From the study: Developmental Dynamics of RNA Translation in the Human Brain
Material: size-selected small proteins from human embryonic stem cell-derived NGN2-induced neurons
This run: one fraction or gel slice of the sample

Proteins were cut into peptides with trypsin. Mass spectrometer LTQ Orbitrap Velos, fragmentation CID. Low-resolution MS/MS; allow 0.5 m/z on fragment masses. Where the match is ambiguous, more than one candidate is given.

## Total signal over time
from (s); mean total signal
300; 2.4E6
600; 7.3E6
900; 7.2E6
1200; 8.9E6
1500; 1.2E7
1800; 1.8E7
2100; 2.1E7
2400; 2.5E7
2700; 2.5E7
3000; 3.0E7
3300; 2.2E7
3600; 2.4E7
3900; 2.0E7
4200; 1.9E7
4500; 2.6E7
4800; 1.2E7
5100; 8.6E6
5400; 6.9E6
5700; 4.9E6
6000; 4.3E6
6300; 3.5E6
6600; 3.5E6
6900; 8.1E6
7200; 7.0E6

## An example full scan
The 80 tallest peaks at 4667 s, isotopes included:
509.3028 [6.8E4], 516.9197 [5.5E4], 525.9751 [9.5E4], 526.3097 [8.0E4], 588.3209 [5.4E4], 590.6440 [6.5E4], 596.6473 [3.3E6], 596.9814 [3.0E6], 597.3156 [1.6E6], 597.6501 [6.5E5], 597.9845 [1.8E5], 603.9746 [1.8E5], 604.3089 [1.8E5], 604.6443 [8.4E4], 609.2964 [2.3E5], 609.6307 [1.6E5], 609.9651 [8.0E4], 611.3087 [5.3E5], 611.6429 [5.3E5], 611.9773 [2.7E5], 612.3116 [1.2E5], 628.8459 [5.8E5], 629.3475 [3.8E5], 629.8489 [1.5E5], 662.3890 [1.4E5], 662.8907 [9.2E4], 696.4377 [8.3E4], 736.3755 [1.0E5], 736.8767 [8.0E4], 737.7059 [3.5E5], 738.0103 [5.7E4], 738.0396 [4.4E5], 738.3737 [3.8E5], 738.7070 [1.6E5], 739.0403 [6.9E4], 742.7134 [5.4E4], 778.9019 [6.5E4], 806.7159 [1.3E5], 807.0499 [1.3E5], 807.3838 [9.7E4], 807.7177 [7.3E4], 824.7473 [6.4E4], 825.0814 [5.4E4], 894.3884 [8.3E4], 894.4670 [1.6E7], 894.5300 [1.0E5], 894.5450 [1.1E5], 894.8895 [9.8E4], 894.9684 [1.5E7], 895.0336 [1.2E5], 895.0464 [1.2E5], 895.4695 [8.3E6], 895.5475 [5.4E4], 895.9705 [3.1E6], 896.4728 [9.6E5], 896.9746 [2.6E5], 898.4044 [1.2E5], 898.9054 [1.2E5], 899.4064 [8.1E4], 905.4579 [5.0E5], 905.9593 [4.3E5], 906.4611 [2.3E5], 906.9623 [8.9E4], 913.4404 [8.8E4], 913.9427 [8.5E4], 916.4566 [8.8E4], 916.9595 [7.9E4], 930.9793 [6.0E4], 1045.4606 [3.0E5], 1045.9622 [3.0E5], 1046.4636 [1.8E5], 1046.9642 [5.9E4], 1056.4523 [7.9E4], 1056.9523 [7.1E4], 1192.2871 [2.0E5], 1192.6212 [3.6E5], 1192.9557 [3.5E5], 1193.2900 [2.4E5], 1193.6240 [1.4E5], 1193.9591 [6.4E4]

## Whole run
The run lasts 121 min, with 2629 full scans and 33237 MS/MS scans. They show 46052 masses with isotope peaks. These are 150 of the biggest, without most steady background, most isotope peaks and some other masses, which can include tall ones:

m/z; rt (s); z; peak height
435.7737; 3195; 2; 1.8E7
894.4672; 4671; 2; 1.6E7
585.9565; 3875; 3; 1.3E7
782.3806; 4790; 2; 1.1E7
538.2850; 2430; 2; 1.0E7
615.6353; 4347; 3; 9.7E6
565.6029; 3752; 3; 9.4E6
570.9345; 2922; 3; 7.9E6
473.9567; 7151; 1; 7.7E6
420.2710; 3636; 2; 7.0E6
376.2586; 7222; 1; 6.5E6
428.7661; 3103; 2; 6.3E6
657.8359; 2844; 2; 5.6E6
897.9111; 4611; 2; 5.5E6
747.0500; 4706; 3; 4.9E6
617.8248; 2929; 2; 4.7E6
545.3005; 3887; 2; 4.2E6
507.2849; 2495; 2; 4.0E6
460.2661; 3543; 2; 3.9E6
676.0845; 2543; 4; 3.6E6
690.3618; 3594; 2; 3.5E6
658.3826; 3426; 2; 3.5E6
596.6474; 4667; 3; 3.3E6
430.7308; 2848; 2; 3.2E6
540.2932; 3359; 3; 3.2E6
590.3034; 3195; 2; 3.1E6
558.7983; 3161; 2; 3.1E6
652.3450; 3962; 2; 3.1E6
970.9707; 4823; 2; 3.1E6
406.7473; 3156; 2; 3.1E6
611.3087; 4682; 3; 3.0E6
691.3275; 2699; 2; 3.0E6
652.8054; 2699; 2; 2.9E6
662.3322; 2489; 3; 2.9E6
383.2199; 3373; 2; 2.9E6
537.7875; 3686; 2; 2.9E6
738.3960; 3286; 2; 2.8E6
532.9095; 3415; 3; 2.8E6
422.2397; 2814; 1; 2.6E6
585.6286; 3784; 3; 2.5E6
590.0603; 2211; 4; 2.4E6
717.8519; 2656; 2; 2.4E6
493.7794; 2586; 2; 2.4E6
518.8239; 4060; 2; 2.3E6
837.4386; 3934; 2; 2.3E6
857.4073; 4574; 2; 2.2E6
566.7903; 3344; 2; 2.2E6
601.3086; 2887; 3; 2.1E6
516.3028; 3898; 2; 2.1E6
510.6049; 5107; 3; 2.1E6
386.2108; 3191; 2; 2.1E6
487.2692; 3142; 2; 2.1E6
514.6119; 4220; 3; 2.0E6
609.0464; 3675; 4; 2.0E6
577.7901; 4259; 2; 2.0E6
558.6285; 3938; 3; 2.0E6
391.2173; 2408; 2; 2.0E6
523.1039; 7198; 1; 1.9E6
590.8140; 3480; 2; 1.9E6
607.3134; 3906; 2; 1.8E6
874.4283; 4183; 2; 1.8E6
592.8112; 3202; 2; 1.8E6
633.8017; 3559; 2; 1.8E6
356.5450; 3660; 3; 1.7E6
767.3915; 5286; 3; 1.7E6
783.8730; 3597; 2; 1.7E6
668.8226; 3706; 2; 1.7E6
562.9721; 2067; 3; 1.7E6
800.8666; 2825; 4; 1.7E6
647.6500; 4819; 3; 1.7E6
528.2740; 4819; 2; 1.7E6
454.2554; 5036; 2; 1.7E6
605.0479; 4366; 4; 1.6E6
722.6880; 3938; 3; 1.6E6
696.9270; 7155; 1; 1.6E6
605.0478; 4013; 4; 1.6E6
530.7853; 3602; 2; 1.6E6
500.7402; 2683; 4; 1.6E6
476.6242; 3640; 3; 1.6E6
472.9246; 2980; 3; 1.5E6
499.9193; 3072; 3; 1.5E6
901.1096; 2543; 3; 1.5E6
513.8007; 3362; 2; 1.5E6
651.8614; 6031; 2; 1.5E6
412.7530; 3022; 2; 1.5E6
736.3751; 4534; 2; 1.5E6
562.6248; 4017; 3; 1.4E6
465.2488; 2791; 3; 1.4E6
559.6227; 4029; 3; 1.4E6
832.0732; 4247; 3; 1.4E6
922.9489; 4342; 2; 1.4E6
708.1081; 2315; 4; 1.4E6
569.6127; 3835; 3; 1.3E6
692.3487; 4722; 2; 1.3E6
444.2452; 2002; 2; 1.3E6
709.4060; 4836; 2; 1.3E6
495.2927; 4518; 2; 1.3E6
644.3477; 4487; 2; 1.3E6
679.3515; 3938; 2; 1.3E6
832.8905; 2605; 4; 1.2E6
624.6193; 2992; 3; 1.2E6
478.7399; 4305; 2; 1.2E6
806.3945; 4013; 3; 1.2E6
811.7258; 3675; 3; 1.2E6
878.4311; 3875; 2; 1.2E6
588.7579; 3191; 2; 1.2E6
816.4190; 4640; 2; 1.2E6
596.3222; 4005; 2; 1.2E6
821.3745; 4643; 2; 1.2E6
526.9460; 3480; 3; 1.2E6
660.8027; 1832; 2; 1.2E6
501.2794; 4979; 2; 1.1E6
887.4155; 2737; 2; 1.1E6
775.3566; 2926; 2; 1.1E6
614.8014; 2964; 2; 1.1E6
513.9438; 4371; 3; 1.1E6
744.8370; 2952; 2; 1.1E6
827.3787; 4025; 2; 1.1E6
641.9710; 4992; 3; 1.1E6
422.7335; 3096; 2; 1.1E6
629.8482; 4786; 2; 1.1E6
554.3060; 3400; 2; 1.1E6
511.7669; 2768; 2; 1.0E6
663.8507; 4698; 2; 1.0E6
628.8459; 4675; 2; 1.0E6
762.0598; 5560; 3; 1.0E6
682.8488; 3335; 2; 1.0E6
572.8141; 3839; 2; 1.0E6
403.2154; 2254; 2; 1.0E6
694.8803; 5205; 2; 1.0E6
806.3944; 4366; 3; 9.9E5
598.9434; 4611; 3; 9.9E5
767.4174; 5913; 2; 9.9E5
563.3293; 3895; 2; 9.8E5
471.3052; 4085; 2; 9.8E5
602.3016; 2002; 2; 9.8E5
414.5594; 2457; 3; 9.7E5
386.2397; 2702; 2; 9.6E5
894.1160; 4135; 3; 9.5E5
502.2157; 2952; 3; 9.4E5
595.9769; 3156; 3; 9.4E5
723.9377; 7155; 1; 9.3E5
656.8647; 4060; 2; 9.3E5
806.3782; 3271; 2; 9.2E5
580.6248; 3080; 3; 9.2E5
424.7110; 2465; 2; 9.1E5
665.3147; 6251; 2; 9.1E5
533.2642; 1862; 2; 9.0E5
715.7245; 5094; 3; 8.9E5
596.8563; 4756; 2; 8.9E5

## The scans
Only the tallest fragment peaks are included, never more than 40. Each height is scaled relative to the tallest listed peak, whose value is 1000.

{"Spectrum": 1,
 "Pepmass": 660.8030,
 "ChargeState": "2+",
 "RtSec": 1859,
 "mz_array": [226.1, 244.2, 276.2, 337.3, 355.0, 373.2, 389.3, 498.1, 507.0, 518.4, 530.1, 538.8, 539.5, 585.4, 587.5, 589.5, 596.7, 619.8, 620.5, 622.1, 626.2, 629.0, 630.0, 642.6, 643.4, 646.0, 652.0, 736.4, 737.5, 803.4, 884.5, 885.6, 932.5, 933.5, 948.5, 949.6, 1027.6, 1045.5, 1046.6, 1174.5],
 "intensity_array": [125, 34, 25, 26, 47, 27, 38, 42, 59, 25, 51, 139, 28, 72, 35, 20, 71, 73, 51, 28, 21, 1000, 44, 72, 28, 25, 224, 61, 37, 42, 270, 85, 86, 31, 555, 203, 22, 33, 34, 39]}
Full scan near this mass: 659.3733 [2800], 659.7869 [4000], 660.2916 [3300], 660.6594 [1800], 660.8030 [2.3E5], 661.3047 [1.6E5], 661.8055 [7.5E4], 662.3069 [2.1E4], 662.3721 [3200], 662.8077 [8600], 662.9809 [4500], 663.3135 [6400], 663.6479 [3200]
Assignments: [(276.2, "y2"), (373.2, "b3"), (389.3, "y3"), (518.4, "y4"), (538.8, "y9++"), (585.4, "b5"), (589.5, "y5"), (652.0, "parent-H2O++"), (736.4, "y6"), (737.5, "y6 isotope"), (803.4, "b7"), (932.5, "b8"), (933.5, "b8 isotope"), (948.5, "y8"), (949.6, "y8 isotope"), (1027.6, "b9-H2O"), (1045.5, "b9")]
Sequence: (ac)-SDKPDM(ox)AEIEK (confident)
From: Thymosin beta-4 (TMSB4X, P62328)

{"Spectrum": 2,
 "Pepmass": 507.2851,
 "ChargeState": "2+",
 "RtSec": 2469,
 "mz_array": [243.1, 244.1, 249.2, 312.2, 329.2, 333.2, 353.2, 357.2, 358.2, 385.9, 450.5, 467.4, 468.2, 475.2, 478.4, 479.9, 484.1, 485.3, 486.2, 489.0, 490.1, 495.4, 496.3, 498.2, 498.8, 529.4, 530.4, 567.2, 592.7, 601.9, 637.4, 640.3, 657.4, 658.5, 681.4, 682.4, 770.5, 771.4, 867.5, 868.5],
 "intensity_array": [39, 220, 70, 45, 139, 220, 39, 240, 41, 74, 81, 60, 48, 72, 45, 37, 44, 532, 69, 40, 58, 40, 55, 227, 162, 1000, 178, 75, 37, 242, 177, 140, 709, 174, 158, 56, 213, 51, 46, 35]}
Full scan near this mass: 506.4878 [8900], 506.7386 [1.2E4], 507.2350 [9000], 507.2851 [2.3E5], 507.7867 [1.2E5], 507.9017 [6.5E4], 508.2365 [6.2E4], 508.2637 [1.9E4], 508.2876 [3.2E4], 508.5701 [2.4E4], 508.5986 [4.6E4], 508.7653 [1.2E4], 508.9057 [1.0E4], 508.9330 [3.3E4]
Assignments: [(244.1, "b3"), (329.2, "a4 or y6++"), (333.2, "y3"), (357.2, "b4"), (358.2, "b4 isotope"), (385.9, "y7++"), (450.5, "y8++"), (467.4, "b5-H2O"), (485.3, "b5"), (486.2, "b5 isotope"), (498.2, "parent-H2O++"), (529.4, "y5"), (530.4, "y5 isotope"), (657.4, "y6"), (658.5, "y6 isotope"), (681.4, "b7"), (682.4, "b7 isotope"), (770.5, "y7"), (771.4, "y7 isotope"), (867.5, "b9")]
Sequence: GGEIQPVSVK (confident)
From: 10 kDa heat shock protein, mitochondrial (HSPE1, P61604)

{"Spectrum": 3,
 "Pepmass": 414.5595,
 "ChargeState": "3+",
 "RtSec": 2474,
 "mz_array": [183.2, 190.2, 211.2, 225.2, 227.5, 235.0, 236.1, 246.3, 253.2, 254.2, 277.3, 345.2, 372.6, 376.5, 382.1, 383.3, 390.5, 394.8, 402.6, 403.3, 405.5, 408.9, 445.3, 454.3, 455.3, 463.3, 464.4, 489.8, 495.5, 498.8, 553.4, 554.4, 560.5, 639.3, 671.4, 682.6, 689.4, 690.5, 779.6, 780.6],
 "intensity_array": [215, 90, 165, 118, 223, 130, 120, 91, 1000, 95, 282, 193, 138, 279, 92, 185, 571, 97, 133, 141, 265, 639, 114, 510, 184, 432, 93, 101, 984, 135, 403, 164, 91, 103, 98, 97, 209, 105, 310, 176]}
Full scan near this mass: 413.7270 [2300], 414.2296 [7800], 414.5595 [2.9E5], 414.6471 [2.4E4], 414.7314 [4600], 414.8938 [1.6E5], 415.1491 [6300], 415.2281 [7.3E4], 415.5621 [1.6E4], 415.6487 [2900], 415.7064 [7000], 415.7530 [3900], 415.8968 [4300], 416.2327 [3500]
Assignments: [(225.2, "a2"), (246.3, "y2"), (253.2, "b2"), (277.3, "y5++"), (345.2, "b6++"), (383.3, "y3"), (390.5, "y7++"), (394.8, "b7++"), (408.9, "parent-H2O+++"), (445.3, "b4-H2O"), (454.3, "y4"), (455.3, "y4 isotope"), (463.3, "b4"), (464.4, "b4 isotope"), (489.8, "b9-H2O++"), (495.5, "y9++"), (498.8, "b9++"), (553.4, "y5"), (554.4, "y5 isotope"), (560.5, "b5"), (689.4, "b6"), (690.5, "b6 isotope"), (779.6, "y7"), (780.6, "y7 isotope")]
Sequence: DHPLPEVAHVK (confident)
From: Cytochrome c oxidase subunit 4 isoform 1, mitochondrial (COX4I1, P13073)

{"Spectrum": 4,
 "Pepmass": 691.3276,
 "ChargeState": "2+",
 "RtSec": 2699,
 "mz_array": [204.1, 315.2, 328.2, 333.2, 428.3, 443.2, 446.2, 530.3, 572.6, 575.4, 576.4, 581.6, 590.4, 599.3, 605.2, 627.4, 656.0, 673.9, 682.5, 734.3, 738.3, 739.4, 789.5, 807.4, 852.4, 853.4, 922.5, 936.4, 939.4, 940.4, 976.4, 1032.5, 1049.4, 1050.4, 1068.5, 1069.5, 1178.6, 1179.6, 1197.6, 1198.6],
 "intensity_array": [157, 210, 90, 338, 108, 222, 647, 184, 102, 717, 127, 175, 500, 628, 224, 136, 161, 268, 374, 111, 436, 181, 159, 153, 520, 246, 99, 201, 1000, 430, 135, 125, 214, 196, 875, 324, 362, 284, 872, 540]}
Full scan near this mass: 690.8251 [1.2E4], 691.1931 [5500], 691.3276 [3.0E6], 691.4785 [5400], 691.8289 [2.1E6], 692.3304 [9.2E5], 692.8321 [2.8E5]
Assignments: [(204.1, "y2"), (315.2, "y3-H2O"), (333.2, "y3"), (428.3, "y4-H2O"), (443.2, "b4"), (446.2, "y4"), (530.3, "b5"), (575.4, "y5"), (576.4, "y5 isotope"), (599.3, "y10++"), (627.4, "b6-NH3"), (656.0, "y11++"), (682.5, "parent-H2O++"), (738.3, "y6"), (739.4, "y6 isotope"), (807.4, "b7"), (852.4, "y7"), (853.4, "y7 isotope"), (922.5, "y8-NH3"), (936.4, "b8"), (939.4, "y8"), (940.4, "y8 isotope"), (1032.5, "b9-NH3"), (1049.4, "b9"), (1068.5, "y9"), (1069.5, "y9 isotope"), (1178.6, "b10"), (1197.6, "y10"), (1198.6, "y10 isotope")]
Sequence: ALEESNYELEGK (confident)
From: Keratin, type I cytoskeletal 10 (KRT10, P13645) (or a close relative), a common contaminant

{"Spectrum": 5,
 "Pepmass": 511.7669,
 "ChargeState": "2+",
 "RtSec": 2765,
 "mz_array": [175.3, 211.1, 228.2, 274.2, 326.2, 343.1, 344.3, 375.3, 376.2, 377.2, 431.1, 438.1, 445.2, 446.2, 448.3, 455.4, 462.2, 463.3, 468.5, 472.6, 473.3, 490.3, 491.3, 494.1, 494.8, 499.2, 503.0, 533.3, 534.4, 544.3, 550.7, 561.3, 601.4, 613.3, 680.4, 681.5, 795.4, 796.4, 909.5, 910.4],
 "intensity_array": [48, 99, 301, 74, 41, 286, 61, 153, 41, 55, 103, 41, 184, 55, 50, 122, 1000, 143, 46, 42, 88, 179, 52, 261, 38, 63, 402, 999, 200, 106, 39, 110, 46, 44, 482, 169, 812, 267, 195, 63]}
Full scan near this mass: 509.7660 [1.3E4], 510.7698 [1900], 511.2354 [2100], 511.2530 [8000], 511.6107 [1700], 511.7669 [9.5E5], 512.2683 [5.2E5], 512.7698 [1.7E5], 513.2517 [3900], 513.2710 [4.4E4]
Assignments: [(175.3, "y1"), (211.1, "b2-NH3"), (228.2, "b2"), (274.2, "y2"), (326.2, "b3-NH3"), (343.1, "b3"), (375.3, "y3"), (376.2, "y3 isotope"), (445.2, "y4-NH3"), (446.2, "y4-NH3 isotope"), (455.4, "y8++"), (462.2, "y4"), (463.3, "y4 isotope"), (473.3, "b4-NH3"), (490.3, "b4"), (491.3, "b4 isotope"), (503.0, "parent-H2O++"), (533.3, "y5"), (534.4, "y5 isotope"), (544.3, "b5-NH3"), (561.3, "b5"), (680.4, "y6"), (681.5, "y6 isotope"), (795.4, "y7"), (796.4, "y7 isotope"), (909.5, "y8"), (910.4, "y8 isotope")]
Sequence: LNDFASTVR (confident)
From: Cytochrome c oxidase subunit 5A, mitochondrial (COX5A, P20674)

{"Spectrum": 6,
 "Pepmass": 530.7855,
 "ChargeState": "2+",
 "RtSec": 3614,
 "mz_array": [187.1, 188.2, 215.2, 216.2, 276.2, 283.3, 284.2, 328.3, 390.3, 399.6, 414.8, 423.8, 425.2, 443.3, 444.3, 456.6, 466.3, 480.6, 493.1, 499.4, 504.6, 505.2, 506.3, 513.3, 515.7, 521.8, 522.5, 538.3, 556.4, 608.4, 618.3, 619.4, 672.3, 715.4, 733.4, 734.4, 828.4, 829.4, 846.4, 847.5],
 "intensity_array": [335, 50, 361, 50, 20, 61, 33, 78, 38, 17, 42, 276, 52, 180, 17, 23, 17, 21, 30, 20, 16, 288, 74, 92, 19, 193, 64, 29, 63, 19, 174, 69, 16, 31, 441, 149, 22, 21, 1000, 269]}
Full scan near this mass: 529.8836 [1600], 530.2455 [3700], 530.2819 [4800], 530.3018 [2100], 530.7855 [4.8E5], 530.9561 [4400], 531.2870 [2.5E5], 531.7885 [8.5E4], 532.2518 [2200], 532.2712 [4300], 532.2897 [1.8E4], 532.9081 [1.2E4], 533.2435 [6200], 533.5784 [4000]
Assignments: [(187.1, "a2"), (215.2, "b2"), (276.2, "y2"), (328.3, "b3"), (390.3, "y3"), (414.8, "y7-H2O++"), (423.8, "y7++"), (425.2, "b4-H2O"), (443.3, "b4"), (444.3, "b4 isotope"), (505.2, "y4"), (506.3, "y4 isotope"), (521.8, "parent-H2O++"), (538.3, "b5-H2O"), (556.4, "b5"), (618.3, "y5"), (619.4, "y5 isotope"), (715.4, "y6-H2O"), (733.4, "y6"), (734.4, "y6 isotope"), (828.4, "y7-H2O"), (846.4, "y7"), (847.5, "y7 isotope")]
Sequence: TLLDIDNTR (confident)
From: Keratin, type I cytoskeletal 9 (KRT9, P35527) (or a close relative), a common contaminant

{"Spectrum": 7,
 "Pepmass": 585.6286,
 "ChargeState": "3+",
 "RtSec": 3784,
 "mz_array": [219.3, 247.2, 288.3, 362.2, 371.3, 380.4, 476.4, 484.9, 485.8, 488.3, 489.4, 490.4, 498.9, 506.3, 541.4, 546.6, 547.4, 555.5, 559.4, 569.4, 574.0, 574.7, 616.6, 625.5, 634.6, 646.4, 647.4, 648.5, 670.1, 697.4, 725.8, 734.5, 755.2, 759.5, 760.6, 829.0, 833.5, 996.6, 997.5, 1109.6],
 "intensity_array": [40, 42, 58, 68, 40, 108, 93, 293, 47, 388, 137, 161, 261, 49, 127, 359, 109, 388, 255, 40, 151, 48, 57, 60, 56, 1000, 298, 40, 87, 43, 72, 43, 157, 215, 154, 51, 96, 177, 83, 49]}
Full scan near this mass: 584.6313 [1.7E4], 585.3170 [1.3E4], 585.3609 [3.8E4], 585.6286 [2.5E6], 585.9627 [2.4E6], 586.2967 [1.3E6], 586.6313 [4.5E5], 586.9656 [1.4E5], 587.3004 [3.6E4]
Assignments: [(219.3, "a2"), (247.2, "b2"), (288.3, "y2"), (362.2, "b3"), (380.4, "y7++"), (488.3, "y4"), (489.4, "y4 isotope"), (490.4, "b4 or y9++"), (498.9, "b9++"), (541.4, "y5-H2O"), (555.5, "b10++"), (559.4, "y5"), (625.5, "b12-H2O++"), (634.6, "b12++"), (646.4, "y6"), (647.4, "y6 isotope"), (670.1, "b13++"), (697.4, "y13++"), (734.5, "b14++"), (755.2, "y14++"), (759.5, "y7"), (833.5, "b8"), (996.6, "b9"), (997.5, "b9 isotope"), (1109.6, "b10")]
Sequence: VFDKDGNGYISAAELR (confident)
From: Calmodulin-1 (CALM1, P0DP23)

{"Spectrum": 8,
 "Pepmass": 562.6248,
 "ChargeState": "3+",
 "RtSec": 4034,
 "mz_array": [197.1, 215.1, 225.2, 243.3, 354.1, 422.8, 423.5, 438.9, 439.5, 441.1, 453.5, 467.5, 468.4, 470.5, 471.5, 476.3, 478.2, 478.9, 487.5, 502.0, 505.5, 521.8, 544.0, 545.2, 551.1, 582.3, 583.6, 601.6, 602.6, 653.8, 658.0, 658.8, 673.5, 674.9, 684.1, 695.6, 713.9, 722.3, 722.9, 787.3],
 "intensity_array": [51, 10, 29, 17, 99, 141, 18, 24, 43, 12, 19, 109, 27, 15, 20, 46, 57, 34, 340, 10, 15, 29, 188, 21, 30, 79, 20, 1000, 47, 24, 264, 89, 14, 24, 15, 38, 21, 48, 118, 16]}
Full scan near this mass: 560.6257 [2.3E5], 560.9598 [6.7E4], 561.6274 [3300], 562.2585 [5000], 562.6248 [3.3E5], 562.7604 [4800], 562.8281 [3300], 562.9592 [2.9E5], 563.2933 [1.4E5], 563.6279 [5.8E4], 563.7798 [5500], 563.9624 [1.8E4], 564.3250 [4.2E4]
Assignments: [(225.2, "b2-H2O"), (354.1, "b3-H2O"), (422.8, "y7++"), (487.5, "y8++"), (544.0, "y9++"), (582.3, "b5-H2O"), (601.6, "y10++"), (658.0, "y11++"), (722.3, "y12++")]
Sequence: EIEIDIEPTDKVER (probable)
From: Ubiquitin-like protein NEDD8 (NEDD8, Q15843)

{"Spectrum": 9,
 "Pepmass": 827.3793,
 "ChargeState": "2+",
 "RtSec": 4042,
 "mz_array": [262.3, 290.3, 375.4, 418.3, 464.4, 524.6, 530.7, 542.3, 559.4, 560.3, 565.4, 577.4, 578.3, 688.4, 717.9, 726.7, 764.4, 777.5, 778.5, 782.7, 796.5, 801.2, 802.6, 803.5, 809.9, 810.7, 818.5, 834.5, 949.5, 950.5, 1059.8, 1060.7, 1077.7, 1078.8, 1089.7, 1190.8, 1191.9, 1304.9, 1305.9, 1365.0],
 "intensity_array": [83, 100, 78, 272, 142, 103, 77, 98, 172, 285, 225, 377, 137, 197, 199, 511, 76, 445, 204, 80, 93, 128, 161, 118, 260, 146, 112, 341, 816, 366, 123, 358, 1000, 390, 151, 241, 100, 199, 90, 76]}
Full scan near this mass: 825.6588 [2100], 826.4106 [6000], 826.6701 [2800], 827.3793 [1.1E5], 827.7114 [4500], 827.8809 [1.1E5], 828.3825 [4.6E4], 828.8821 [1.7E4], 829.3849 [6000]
Assignments: [(290.3, "y2"), (418.3, "y3"), (464.4, "b4"), (559.4, "b5-H2O"), (560.3, "b5-NH3"), (565.4, "y4"), (577.4, "b5"), (578.3, "b5 isotope"), (688.4, "b6-NH3"), (726.7, "y12++"), (777.5, "y6"), (778.5, "y6 isotope"), (802.6, "b7-H2O"), (818.5, "parent-H2O++"), (834.5, "y7"), (949.5, "y8"), (950.5, "y8 isotope"), (1077.7, "y9"), (1078.8, "y9 isotope"), (1089.7, "b10"), (1190.8, "y10"), (1191.9, "y10 isotope"), (1304.9, "y11"), (1305.9, "y11 isotope"), (1365.0, "b12")]
Sequence: TTFNIQDGPDFQDR (confident)
From: Thioredoxin, mitochondrial (TXN2, Q99757)

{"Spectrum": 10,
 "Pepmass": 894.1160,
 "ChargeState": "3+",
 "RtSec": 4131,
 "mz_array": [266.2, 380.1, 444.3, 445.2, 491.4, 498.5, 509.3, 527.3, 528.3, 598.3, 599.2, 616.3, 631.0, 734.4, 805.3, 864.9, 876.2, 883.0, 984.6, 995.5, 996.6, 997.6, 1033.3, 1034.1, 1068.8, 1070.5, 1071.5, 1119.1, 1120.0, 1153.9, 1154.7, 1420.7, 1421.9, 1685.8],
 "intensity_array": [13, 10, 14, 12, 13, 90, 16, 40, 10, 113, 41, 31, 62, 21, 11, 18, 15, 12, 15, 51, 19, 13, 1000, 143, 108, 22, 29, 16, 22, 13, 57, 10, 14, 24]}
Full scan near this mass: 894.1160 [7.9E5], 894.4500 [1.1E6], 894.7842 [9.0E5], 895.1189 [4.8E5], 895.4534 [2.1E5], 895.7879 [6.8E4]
Assignments: [(498.5, "y9++"), (527.3, "b6-H2O"), (528.3, "b6-H2O isotope"), (598.3, "b7-H2O"), (599.2, "b7-H2O isotope"), (616.3, "b7"), (631.0, "y12++"), (995.5, "y9"), (996.6, "y9 isotope"), (1033.3, "y22++"), (1068.8, "y23++"), (1154.7, "y25++"), (1420.7, "b17"), (1685.8, "b20")]
Sequence: (ac)-SATAATAPPAAPAGEGGPPAPPPNLTSNR (probable)
From: Vesicle-associated membrane protein 2 (VAMP2, P63027)

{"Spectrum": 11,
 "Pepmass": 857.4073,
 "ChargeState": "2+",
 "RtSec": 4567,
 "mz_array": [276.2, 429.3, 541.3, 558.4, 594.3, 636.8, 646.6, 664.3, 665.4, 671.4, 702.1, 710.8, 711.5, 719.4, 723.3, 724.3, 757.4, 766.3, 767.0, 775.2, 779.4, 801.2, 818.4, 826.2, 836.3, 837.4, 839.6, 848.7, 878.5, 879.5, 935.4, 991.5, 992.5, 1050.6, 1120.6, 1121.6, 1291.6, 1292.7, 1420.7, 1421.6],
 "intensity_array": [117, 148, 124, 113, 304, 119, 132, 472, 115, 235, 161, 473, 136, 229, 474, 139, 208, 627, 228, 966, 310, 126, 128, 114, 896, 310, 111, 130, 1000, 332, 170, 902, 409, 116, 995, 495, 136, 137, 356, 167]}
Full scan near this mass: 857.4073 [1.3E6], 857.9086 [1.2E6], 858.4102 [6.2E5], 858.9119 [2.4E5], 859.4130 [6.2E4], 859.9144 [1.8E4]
Assignments: [(276.2, "y2-H2O"), (594.3, "y5"), (646.6, "b12++"), (664.3, "b6"), (665.4, "b6 isotope"), (710.8, "b13++"), (723.3, "y6"), (724.3, "y6 isotope"), (779.4, "b7"), (801.2, "y14++"), (818.4, "y7-H2O"), (836.3, "y7"), (837.4, "y7 isotope"), (848.7, "parent-H2O++"), (878.5, "b8"), (879.5, "b8 isotope"), (935.4, "y8"), (991.5, "b9"), (992.5, "b9 isotope"), (1050.6, "y9"), (1120.6, "b10"), (1121.6, "b10 isotope"), (1291.6, "b12"), (1292.7, "b12 isotope"), (1420.7, "b13"), (1421.6, "b13 isotope")]
Sequence: LGEHNIDVLEGNEQF (confident)
From: Trypsin (P00761, Sus scrofa), a common contaminant

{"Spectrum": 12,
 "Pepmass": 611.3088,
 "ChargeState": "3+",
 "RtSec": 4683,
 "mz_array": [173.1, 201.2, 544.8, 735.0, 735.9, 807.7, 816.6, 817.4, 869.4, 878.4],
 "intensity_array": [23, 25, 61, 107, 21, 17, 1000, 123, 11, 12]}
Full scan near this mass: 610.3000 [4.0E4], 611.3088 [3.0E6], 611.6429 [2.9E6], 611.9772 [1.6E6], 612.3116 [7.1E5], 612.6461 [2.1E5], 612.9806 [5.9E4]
Assignments: [(173.1, "a2"), (201.2, "b2"), (544.8, "y13+++"), (735.0, "y12++"), (816.6, "y13++"), (878.4, "y7")]
Sequence: SIYGEKFEDENFILK (possible)
From: Peptidyl-prolyl cis-trans isomerase A (PPIA, P62937), if the peptide is right

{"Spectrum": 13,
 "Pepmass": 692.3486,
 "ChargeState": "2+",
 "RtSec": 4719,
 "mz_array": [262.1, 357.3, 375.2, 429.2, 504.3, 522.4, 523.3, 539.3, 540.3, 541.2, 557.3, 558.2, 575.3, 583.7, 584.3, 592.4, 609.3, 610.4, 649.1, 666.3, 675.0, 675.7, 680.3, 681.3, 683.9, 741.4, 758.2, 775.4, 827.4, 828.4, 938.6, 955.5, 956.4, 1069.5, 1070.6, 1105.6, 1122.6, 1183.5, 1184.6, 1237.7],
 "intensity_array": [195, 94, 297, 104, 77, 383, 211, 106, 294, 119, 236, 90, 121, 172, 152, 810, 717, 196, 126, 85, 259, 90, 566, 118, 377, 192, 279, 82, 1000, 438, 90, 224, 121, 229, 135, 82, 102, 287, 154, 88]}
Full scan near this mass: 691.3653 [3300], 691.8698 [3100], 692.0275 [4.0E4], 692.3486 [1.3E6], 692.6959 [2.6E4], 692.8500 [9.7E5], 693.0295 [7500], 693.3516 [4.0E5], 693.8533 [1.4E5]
Assignments: [(262.1, "y2"), (357.3, "y3-H2O"), (375.2, "y3"), (429.2, "b4"), (504.3, "y4-H2O"), (522.4, "y4"), (539.3, "b5-H2O"), (540.3, "b5-NH3"), (541.2, "b5-NH3 isotope"), (557.3, "b5"), (558.2, "b5 isotope"), (592.4, "y10++"), (609.3, "y5"), (610.4, "y5 isotope"), (649.1, "y11++"), (680.3, "y6"), (681.3, "y6 isotope"), (775.4, "b7"), (827.4, "y7"), (828.4, "y7 isotope"), (955.5, "y8"), (956.4, "y8 isotope"), (1069.5, "y9"), (1070.6, "y9 isotope"), (1105.6, "b10-NH3"), (1122.6, "b10"), (1183.5, "y10"), (1184.6, "y10 isotope"), (1237.7, "b11")]
Sequence: SLNNQFASFIDK (confident)
From: Keratin, type II cytoskeletal 1 (KRT1, P04264) (or a close relative), a common contaminant

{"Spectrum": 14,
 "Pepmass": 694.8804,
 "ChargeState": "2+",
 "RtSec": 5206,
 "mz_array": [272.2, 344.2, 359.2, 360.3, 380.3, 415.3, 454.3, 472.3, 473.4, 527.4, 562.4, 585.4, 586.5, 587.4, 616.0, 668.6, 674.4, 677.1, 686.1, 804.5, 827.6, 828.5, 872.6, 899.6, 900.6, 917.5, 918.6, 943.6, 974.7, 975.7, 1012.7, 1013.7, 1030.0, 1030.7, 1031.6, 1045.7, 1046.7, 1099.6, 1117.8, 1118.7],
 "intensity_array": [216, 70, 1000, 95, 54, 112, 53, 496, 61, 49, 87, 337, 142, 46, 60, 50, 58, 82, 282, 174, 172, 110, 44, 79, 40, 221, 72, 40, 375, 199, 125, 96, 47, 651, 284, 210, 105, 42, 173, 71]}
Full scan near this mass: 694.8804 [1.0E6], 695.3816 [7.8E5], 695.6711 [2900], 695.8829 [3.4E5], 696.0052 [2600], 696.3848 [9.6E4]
Assignments: [(272.2, "y2"), (344.2, "b4"), (359.2, "y3"), (360.3, "y3 isotope"), (415.3, "b5"), (454.3, "y4-H2O"), (472.3, "y4"), (473.4, "y4 isotope"), (562.4, "b6"), (585.4, "y5"), (586.5, "y5 isotope"), (616.0, "y11++"), (674.4, "b7-NH3"), (686.1, "parent-H2O++"), (804.5, "b8"), (827.6, "y7"), (828.5, "y7 isotope"), (899.6, "b9-H2O"), (917.5, "b9"), (918.6, "b9 isotope"), (974.7, "y8"), (975.7, "y8 isotope"), (1012.7, "b10-H2O"), (1013.7, "b10-H2O isotope"), (1030.7, "b10"), (1031.6, "b10 isotope"), (1045.7, "y9"), (1046.7, "y9 isotope"), (1099.6, "b11-H2O"), (1117.8, "b11"), (1118.7, "b11 isotope")]
Sequence: ASGQAFELILSPR (confident)
From: Stathmin (STMN1, P16949)

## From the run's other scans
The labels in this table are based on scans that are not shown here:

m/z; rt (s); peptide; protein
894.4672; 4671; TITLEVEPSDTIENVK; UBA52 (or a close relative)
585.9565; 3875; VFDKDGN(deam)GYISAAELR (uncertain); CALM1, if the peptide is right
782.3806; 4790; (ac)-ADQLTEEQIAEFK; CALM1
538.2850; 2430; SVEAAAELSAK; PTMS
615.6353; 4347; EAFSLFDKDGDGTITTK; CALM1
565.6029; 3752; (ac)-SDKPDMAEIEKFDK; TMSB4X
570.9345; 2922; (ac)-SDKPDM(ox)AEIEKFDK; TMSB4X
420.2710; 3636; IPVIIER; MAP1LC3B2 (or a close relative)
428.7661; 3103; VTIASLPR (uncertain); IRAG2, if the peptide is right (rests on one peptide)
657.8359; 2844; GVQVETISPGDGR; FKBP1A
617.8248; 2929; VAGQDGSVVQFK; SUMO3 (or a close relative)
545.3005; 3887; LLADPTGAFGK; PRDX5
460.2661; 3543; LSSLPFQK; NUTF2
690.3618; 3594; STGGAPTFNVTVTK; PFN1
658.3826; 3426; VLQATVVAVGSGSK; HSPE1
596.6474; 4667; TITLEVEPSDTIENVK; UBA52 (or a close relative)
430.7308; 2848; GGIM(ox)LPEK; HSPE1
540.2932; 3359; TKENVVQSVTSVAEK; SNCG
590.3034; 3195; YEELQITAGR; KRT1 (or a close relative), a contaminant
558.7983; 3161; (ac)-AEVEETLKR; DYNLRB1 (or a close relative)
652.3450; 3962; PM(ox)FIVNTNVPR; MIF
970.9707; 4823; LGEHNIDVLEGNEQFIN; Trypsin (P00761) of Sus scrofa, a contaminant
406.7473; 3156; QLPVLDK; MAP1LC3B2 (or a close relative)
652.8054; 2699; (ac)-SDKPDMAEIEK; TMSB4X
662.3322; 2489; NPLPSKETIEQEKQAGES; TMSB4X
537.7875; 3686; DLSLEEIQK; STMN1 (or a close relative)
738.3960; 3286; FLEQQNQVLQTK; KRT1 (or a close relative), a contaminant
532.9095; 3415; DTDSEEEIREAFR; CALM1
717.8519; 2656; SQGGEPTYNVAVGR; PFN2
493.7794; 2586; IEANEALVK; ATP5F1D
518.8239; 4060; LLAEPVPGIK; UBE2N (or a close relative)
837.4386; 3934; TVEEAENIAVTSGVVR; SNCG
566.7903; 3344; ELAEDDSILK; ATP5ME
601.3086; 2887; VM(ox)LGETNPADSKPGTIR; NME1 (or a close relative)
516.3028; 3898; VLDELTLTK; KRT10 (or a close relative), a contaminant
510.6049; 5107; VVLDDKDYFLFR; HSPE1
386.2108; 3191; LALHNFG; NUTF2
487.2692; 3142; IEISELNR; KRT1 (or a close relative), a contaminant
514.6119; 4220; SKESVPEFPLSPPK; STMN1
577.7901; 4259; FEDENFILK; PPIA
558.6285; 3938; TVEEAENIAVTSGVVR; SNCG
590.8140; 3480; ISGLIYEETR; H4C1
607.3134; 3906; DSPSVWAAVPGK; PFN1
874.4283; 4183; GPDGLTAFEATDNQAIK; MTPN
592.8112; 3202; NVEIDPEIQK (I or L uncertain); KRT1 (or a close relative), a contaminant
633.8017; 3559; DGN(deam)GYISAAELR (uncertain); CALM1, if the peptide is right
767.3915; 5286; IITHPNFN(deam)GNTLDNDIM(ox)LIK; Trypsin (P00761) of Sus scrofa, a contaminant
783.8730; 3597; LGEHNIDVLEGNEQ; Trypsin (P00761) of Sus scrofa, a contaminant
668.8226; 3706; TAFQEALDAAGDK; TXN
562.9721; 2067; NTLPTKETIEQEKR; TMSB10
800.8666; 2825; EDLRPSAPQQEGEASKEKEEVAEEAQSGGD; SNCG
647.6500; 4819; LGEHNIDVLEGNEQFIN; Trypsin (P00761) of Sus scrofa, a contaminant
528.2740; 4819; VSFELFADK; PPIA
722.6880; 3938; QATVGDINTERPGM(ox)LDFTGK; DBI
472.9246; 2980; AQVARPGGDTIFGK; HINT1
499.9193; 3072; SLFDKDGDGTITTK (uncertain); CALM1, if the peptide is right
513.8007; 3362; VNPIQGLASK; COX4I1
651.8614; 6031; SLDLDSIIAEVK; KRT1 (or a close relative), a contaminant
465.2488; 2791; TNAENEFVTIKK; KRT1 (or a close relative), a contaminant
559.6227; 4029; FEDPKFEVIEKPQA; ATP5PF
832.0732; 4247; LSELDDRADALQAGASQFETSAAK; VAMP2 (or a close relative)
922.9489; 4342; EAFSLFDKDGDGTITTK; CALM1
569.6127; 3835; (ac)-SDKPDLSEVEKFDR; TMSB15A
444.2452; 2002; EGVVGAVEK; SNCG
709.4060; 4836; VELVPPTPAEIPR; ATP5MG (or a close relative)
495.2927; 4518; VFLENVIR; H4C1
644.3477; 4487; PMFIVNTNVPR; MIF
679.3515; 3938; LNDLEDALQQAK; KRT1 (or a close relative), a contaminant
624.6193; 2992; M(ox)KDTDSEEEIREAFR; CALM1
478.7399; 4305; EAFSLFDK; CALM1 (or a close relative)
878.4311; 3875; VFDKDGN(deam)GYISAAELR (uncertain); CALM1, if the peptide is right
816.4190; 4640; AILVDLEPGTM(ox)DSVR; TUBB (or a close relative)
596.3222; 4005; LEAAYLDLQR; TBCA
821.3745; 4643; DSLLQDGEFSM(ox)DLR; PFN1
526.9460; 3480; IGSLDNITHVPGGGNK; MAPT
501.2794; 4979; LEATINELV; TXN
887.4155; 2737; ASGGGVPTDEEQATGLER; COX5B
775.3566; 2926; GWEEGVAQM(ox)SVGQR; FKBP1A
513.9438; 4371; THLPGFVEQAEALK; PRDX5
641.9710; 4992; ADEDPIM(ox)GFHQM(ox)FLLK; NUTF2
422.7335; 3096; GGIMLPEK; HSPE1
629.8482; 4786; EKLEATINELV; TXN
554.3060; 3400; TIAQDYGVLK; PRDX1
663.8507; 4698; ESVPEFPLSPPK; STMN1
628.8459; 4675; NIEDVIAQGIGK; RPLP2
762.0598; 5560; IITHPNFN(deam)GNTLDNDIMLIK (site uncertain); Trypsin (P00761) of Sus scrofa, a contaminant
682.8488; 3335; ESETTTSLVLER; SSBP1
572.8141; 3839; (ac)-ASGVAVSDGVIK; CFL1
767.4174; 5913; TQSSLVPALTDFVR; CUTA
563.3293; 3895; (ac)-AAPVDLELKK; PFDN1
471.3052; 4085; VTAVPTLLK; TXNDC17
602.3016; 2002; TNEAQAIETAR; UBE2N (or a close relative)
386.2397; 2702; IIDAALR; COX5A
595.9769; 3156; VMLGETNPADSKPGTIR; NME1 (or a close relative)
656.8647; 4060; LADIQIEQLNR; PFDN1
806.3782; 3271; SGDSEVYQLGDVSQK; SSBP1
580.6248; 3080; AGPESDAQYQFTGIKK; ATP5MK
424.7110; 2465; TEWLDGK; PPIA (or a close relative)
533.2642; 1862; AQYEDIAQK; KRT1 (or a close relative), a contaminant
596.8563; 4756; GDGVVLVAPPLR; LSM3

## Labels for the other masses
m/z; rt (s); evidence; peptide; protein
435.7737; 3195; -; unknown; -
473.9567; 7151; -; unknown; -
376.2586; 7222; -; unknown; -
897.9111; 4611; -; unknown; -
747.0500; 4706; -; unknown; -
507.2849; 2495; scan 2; GGEIQPVSVK; HSPE1
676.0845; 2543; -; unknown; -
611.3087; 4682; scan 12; SIYGEKFEDENFILK (uncertain); PPIA, if the peptide is right
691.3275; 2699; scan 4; ALEESNYELEGK; KRT10 (or a close relative), a contaminant
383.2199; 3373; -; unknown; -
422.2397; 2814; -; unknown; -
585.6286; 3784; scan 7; VFDKDGNGYISAAELR; CALM1
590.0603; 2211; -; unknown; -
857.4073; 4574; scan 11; LGEHNIDVLEGNEQF; Trypsin (P00761) of Sus scrofa, a contaminant
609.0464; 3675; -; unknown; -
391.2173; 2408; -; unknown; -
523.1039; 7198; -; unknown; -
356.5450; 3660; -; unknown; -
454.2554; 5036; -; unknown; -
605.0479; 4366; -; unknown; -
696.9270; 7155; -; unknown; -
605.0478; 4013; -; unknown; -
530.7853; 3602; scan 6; TLLDIDNTR; KRT9 (or a close relative), a contaminant
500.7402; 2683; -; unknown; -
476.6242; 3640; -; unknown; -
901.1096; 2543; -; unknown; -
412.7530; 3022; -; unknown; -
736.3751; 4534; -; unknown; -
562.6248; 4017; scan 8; EIEIDIEPTDKVER; NEDD8
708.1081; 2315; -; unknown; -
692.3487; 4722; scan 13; SLNNQFASFIDK; KRT1 (or a close relative), a contaminant
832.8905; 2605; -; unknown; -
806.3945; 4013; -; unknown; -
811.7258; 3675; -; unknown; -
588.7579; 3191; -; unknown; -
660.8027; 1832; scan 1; (ac)-SDKPDM(ox)AEIEK; TMSB4X
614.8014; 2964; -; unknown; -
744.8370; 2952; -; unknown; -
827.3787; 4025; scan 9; TTFNIQDGPDFQDR; TXN2
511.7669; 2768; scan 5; LNDFASTVR; COX5A
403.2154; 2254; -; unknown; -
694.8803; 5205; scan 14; ASGQAFELILSPR; STMN1
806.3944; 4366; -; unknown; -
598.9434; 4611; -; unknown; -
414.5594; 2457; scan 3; DHPLPEVAHVK; COX4I1
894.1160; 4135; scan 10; (ac)-SATAATAPPAAPAGEGGPPAPPPNLTSNR; VAMP2
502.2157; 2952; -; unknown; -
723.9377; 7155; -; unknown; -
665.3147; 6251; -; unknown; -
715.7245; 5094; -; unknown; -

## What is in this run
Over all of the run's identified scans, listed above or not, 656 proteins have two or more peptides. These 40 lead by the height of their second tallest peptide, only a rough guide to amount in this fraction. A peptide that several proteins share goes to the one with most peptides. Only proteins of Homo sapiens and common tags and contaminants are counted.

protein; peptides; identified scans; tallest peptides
Ubiquitin-ribosomal protein eL40 fusion protein (UBA52, P62987) (or a close relative); 20; 182; 1.6E7 1.5E7 4.5E6
Calmodulin-1 (CALM1, P0DP23); 42; 406; 1.3E7 1.1E7 9.7E6
Trypsin (P00761, Sus scrofa), a common contaminant; 31; 160; 1.7E7 9.3E6 8.5E6
Thymosin beta-4 (TMSB4X, P62328); 15; 262; 9.4E6 4.1E6 3.0E6
10 kDa heat shock protein, mitochondrial (HSPE1, P61604); 22; 121; 8.0E6 4.0E6 3.5E6
Microtubule-associated protein 1 light chain 3 beta 2 (MAP1LC3B2, A6NCE7) (or a close relative); 12; 71; 7.0E6 3.1E6 2.7E6
Keratin, type II cytoskeletal 1 (KRT1, P04264), a common contaminant; 61; 314; 3.1E6 2.8E6 2.1E6
Gamma-synuclein (SNCG, O76070); 29; 164; 3.2E6 2.3E6 1.7E6
Keratin, type I cytoskeletal 10 (KRT10, P13645), a common contaminant; 71; 228; 3.0E6 2.1E6 9.1E5
Nuclear transport factor 2 (NUTF2, P61970); 21; 61; 3.9E6 2.1E6 1.1E6
Stathmin (STMN1, P16949); 18; 151; 2.9E6 2.0E6 1.0E6
Peptidyl-prolyl cis-trans isomerase A (PPIA, P62937); 23; 124; 3.0E6 2.0E6 1.7E6
Profilin-1 (PFN1, P07737); 25; 74; 3.5E6 1.8E6 1.2E6
Thymosin beta-10 (TMSB10, P63313); 10; 87; 5.6E6 1.7E6 6.7E5
ATP synthase F(1) complex subunit delta, mitochondrial (ATP5F1D, P30049); 17; 46; 2.4E6 1.7E6 1.2E5
Dynein light chain roadblock-type 1 (DYNLRB1, Q9NP97); 15; 37; 3.1E6 1.4E6 1.5E5
Histone H4 (H4C1, P62805); 8; 38; 1.9E6 1.3E6 8.4E5
Tubulin-specific chaperone A (TBCA, O75347); 16; 75; 1.8E6 1.2E6 6.6E5
Peptidyl-prolyl cis-trans isomerase FKBP1A (FKBP1A, P62942); 23; 96; 5.6E6 1.1E6 3.7E5
Peroxiredoxin-5, mitochondrial (PRDX5, P30044); 41; 90; 4.2E6 1.1E6 9.3E5
Thioredoxin (TXN, P10599); 13; 76; 1.7E6 1.1E6 1.1E6
Large ribosomal subunit protein P2 (RPLP2, P05387); 20; 45; 1.7E6 1.0E6 5.7E5
Ubiquitin-conjugating enzyme E2 N (UBE2N, P61088); 24; 56; 2.3E6 9.8E5 3.5E5
Peroxiredoxin-1 (PRDX1, Q06830); 16; 45; 1.1E6 9.8E5 3.8E5
Cytochrome c oxidase subunit 4 isoform 1, mitochondrial (COX4I1, P13073); 10; 39; 1.5E6 9.7E5 5.2E5
Cytochrome c oxidase subunit 5A, mitochondrial (COX5A, P20674); 31; 82; 1.0E6 9.6E5 6.9E5
Vesicle-associated membrane protein 2 (VAMP2, P63027); 29; 83; 1.4E6 9.5E5 7.9E5
Prefoldin subunit 1 (PFDN1, O60925); 10; 31; 9.8E5 9.3E5 2.9E5
Single-stranded DNA-binding protein, mitochondrial (SSBP1, Q04837); 15; 51; 1.0E6 9.2E5 5.5E5
Keratin, type I cytoskeletal 9 (KRT9, P35527), a common contaminant; 57; 216; 1.6E6 7.8E5 7.1E5
Fatty acid-binding protein, heart (FABP3, P05413); 12; 46; 1.0E6 7.8E5 6.9E5
Actin, cytoplasmic 2 (ACTG1, P63261); 26; 94; 7.8E5 7.5E5 5.8E5
Profilin-2 (PFN2, P35080); 14; 43; 2.4E6 7.2E5 4.6E5
Tubulin alpha-1A chain (TUBA1A, Q71U36) (or a close relative); 18; 40; 8.4E5 7.2E5 4.5E5
Cofilin-1 (CFL1, P23528); 15; 31; 1.0E6 7.0E5 1.6E5
Macrophage migration inhibitory factor (MIF, P14174); 15; 93; 3.1E6 6.9E5 6.1E5
Cytochrome c oxidase subunit 5B, mitochondrial (COX5B, P10606); 14; 31; 1.1E6 6.6E5 4.3E5
Tubulin beta chain (TUBB, P07437); 5; 14; 1.2E6 6.6E5 3.6E4
SH3 domain-binding glutamic acid-rich-like protein 3 (SH3BGRL3, Q9H299); 14; 63; 1.7E6 6.3E5 2.4E5
Thioredoxin domain-containing protein 17 (TXNDC17, Q9BRA2); 6; 19; 9.8E5 6.2E5 2.6E5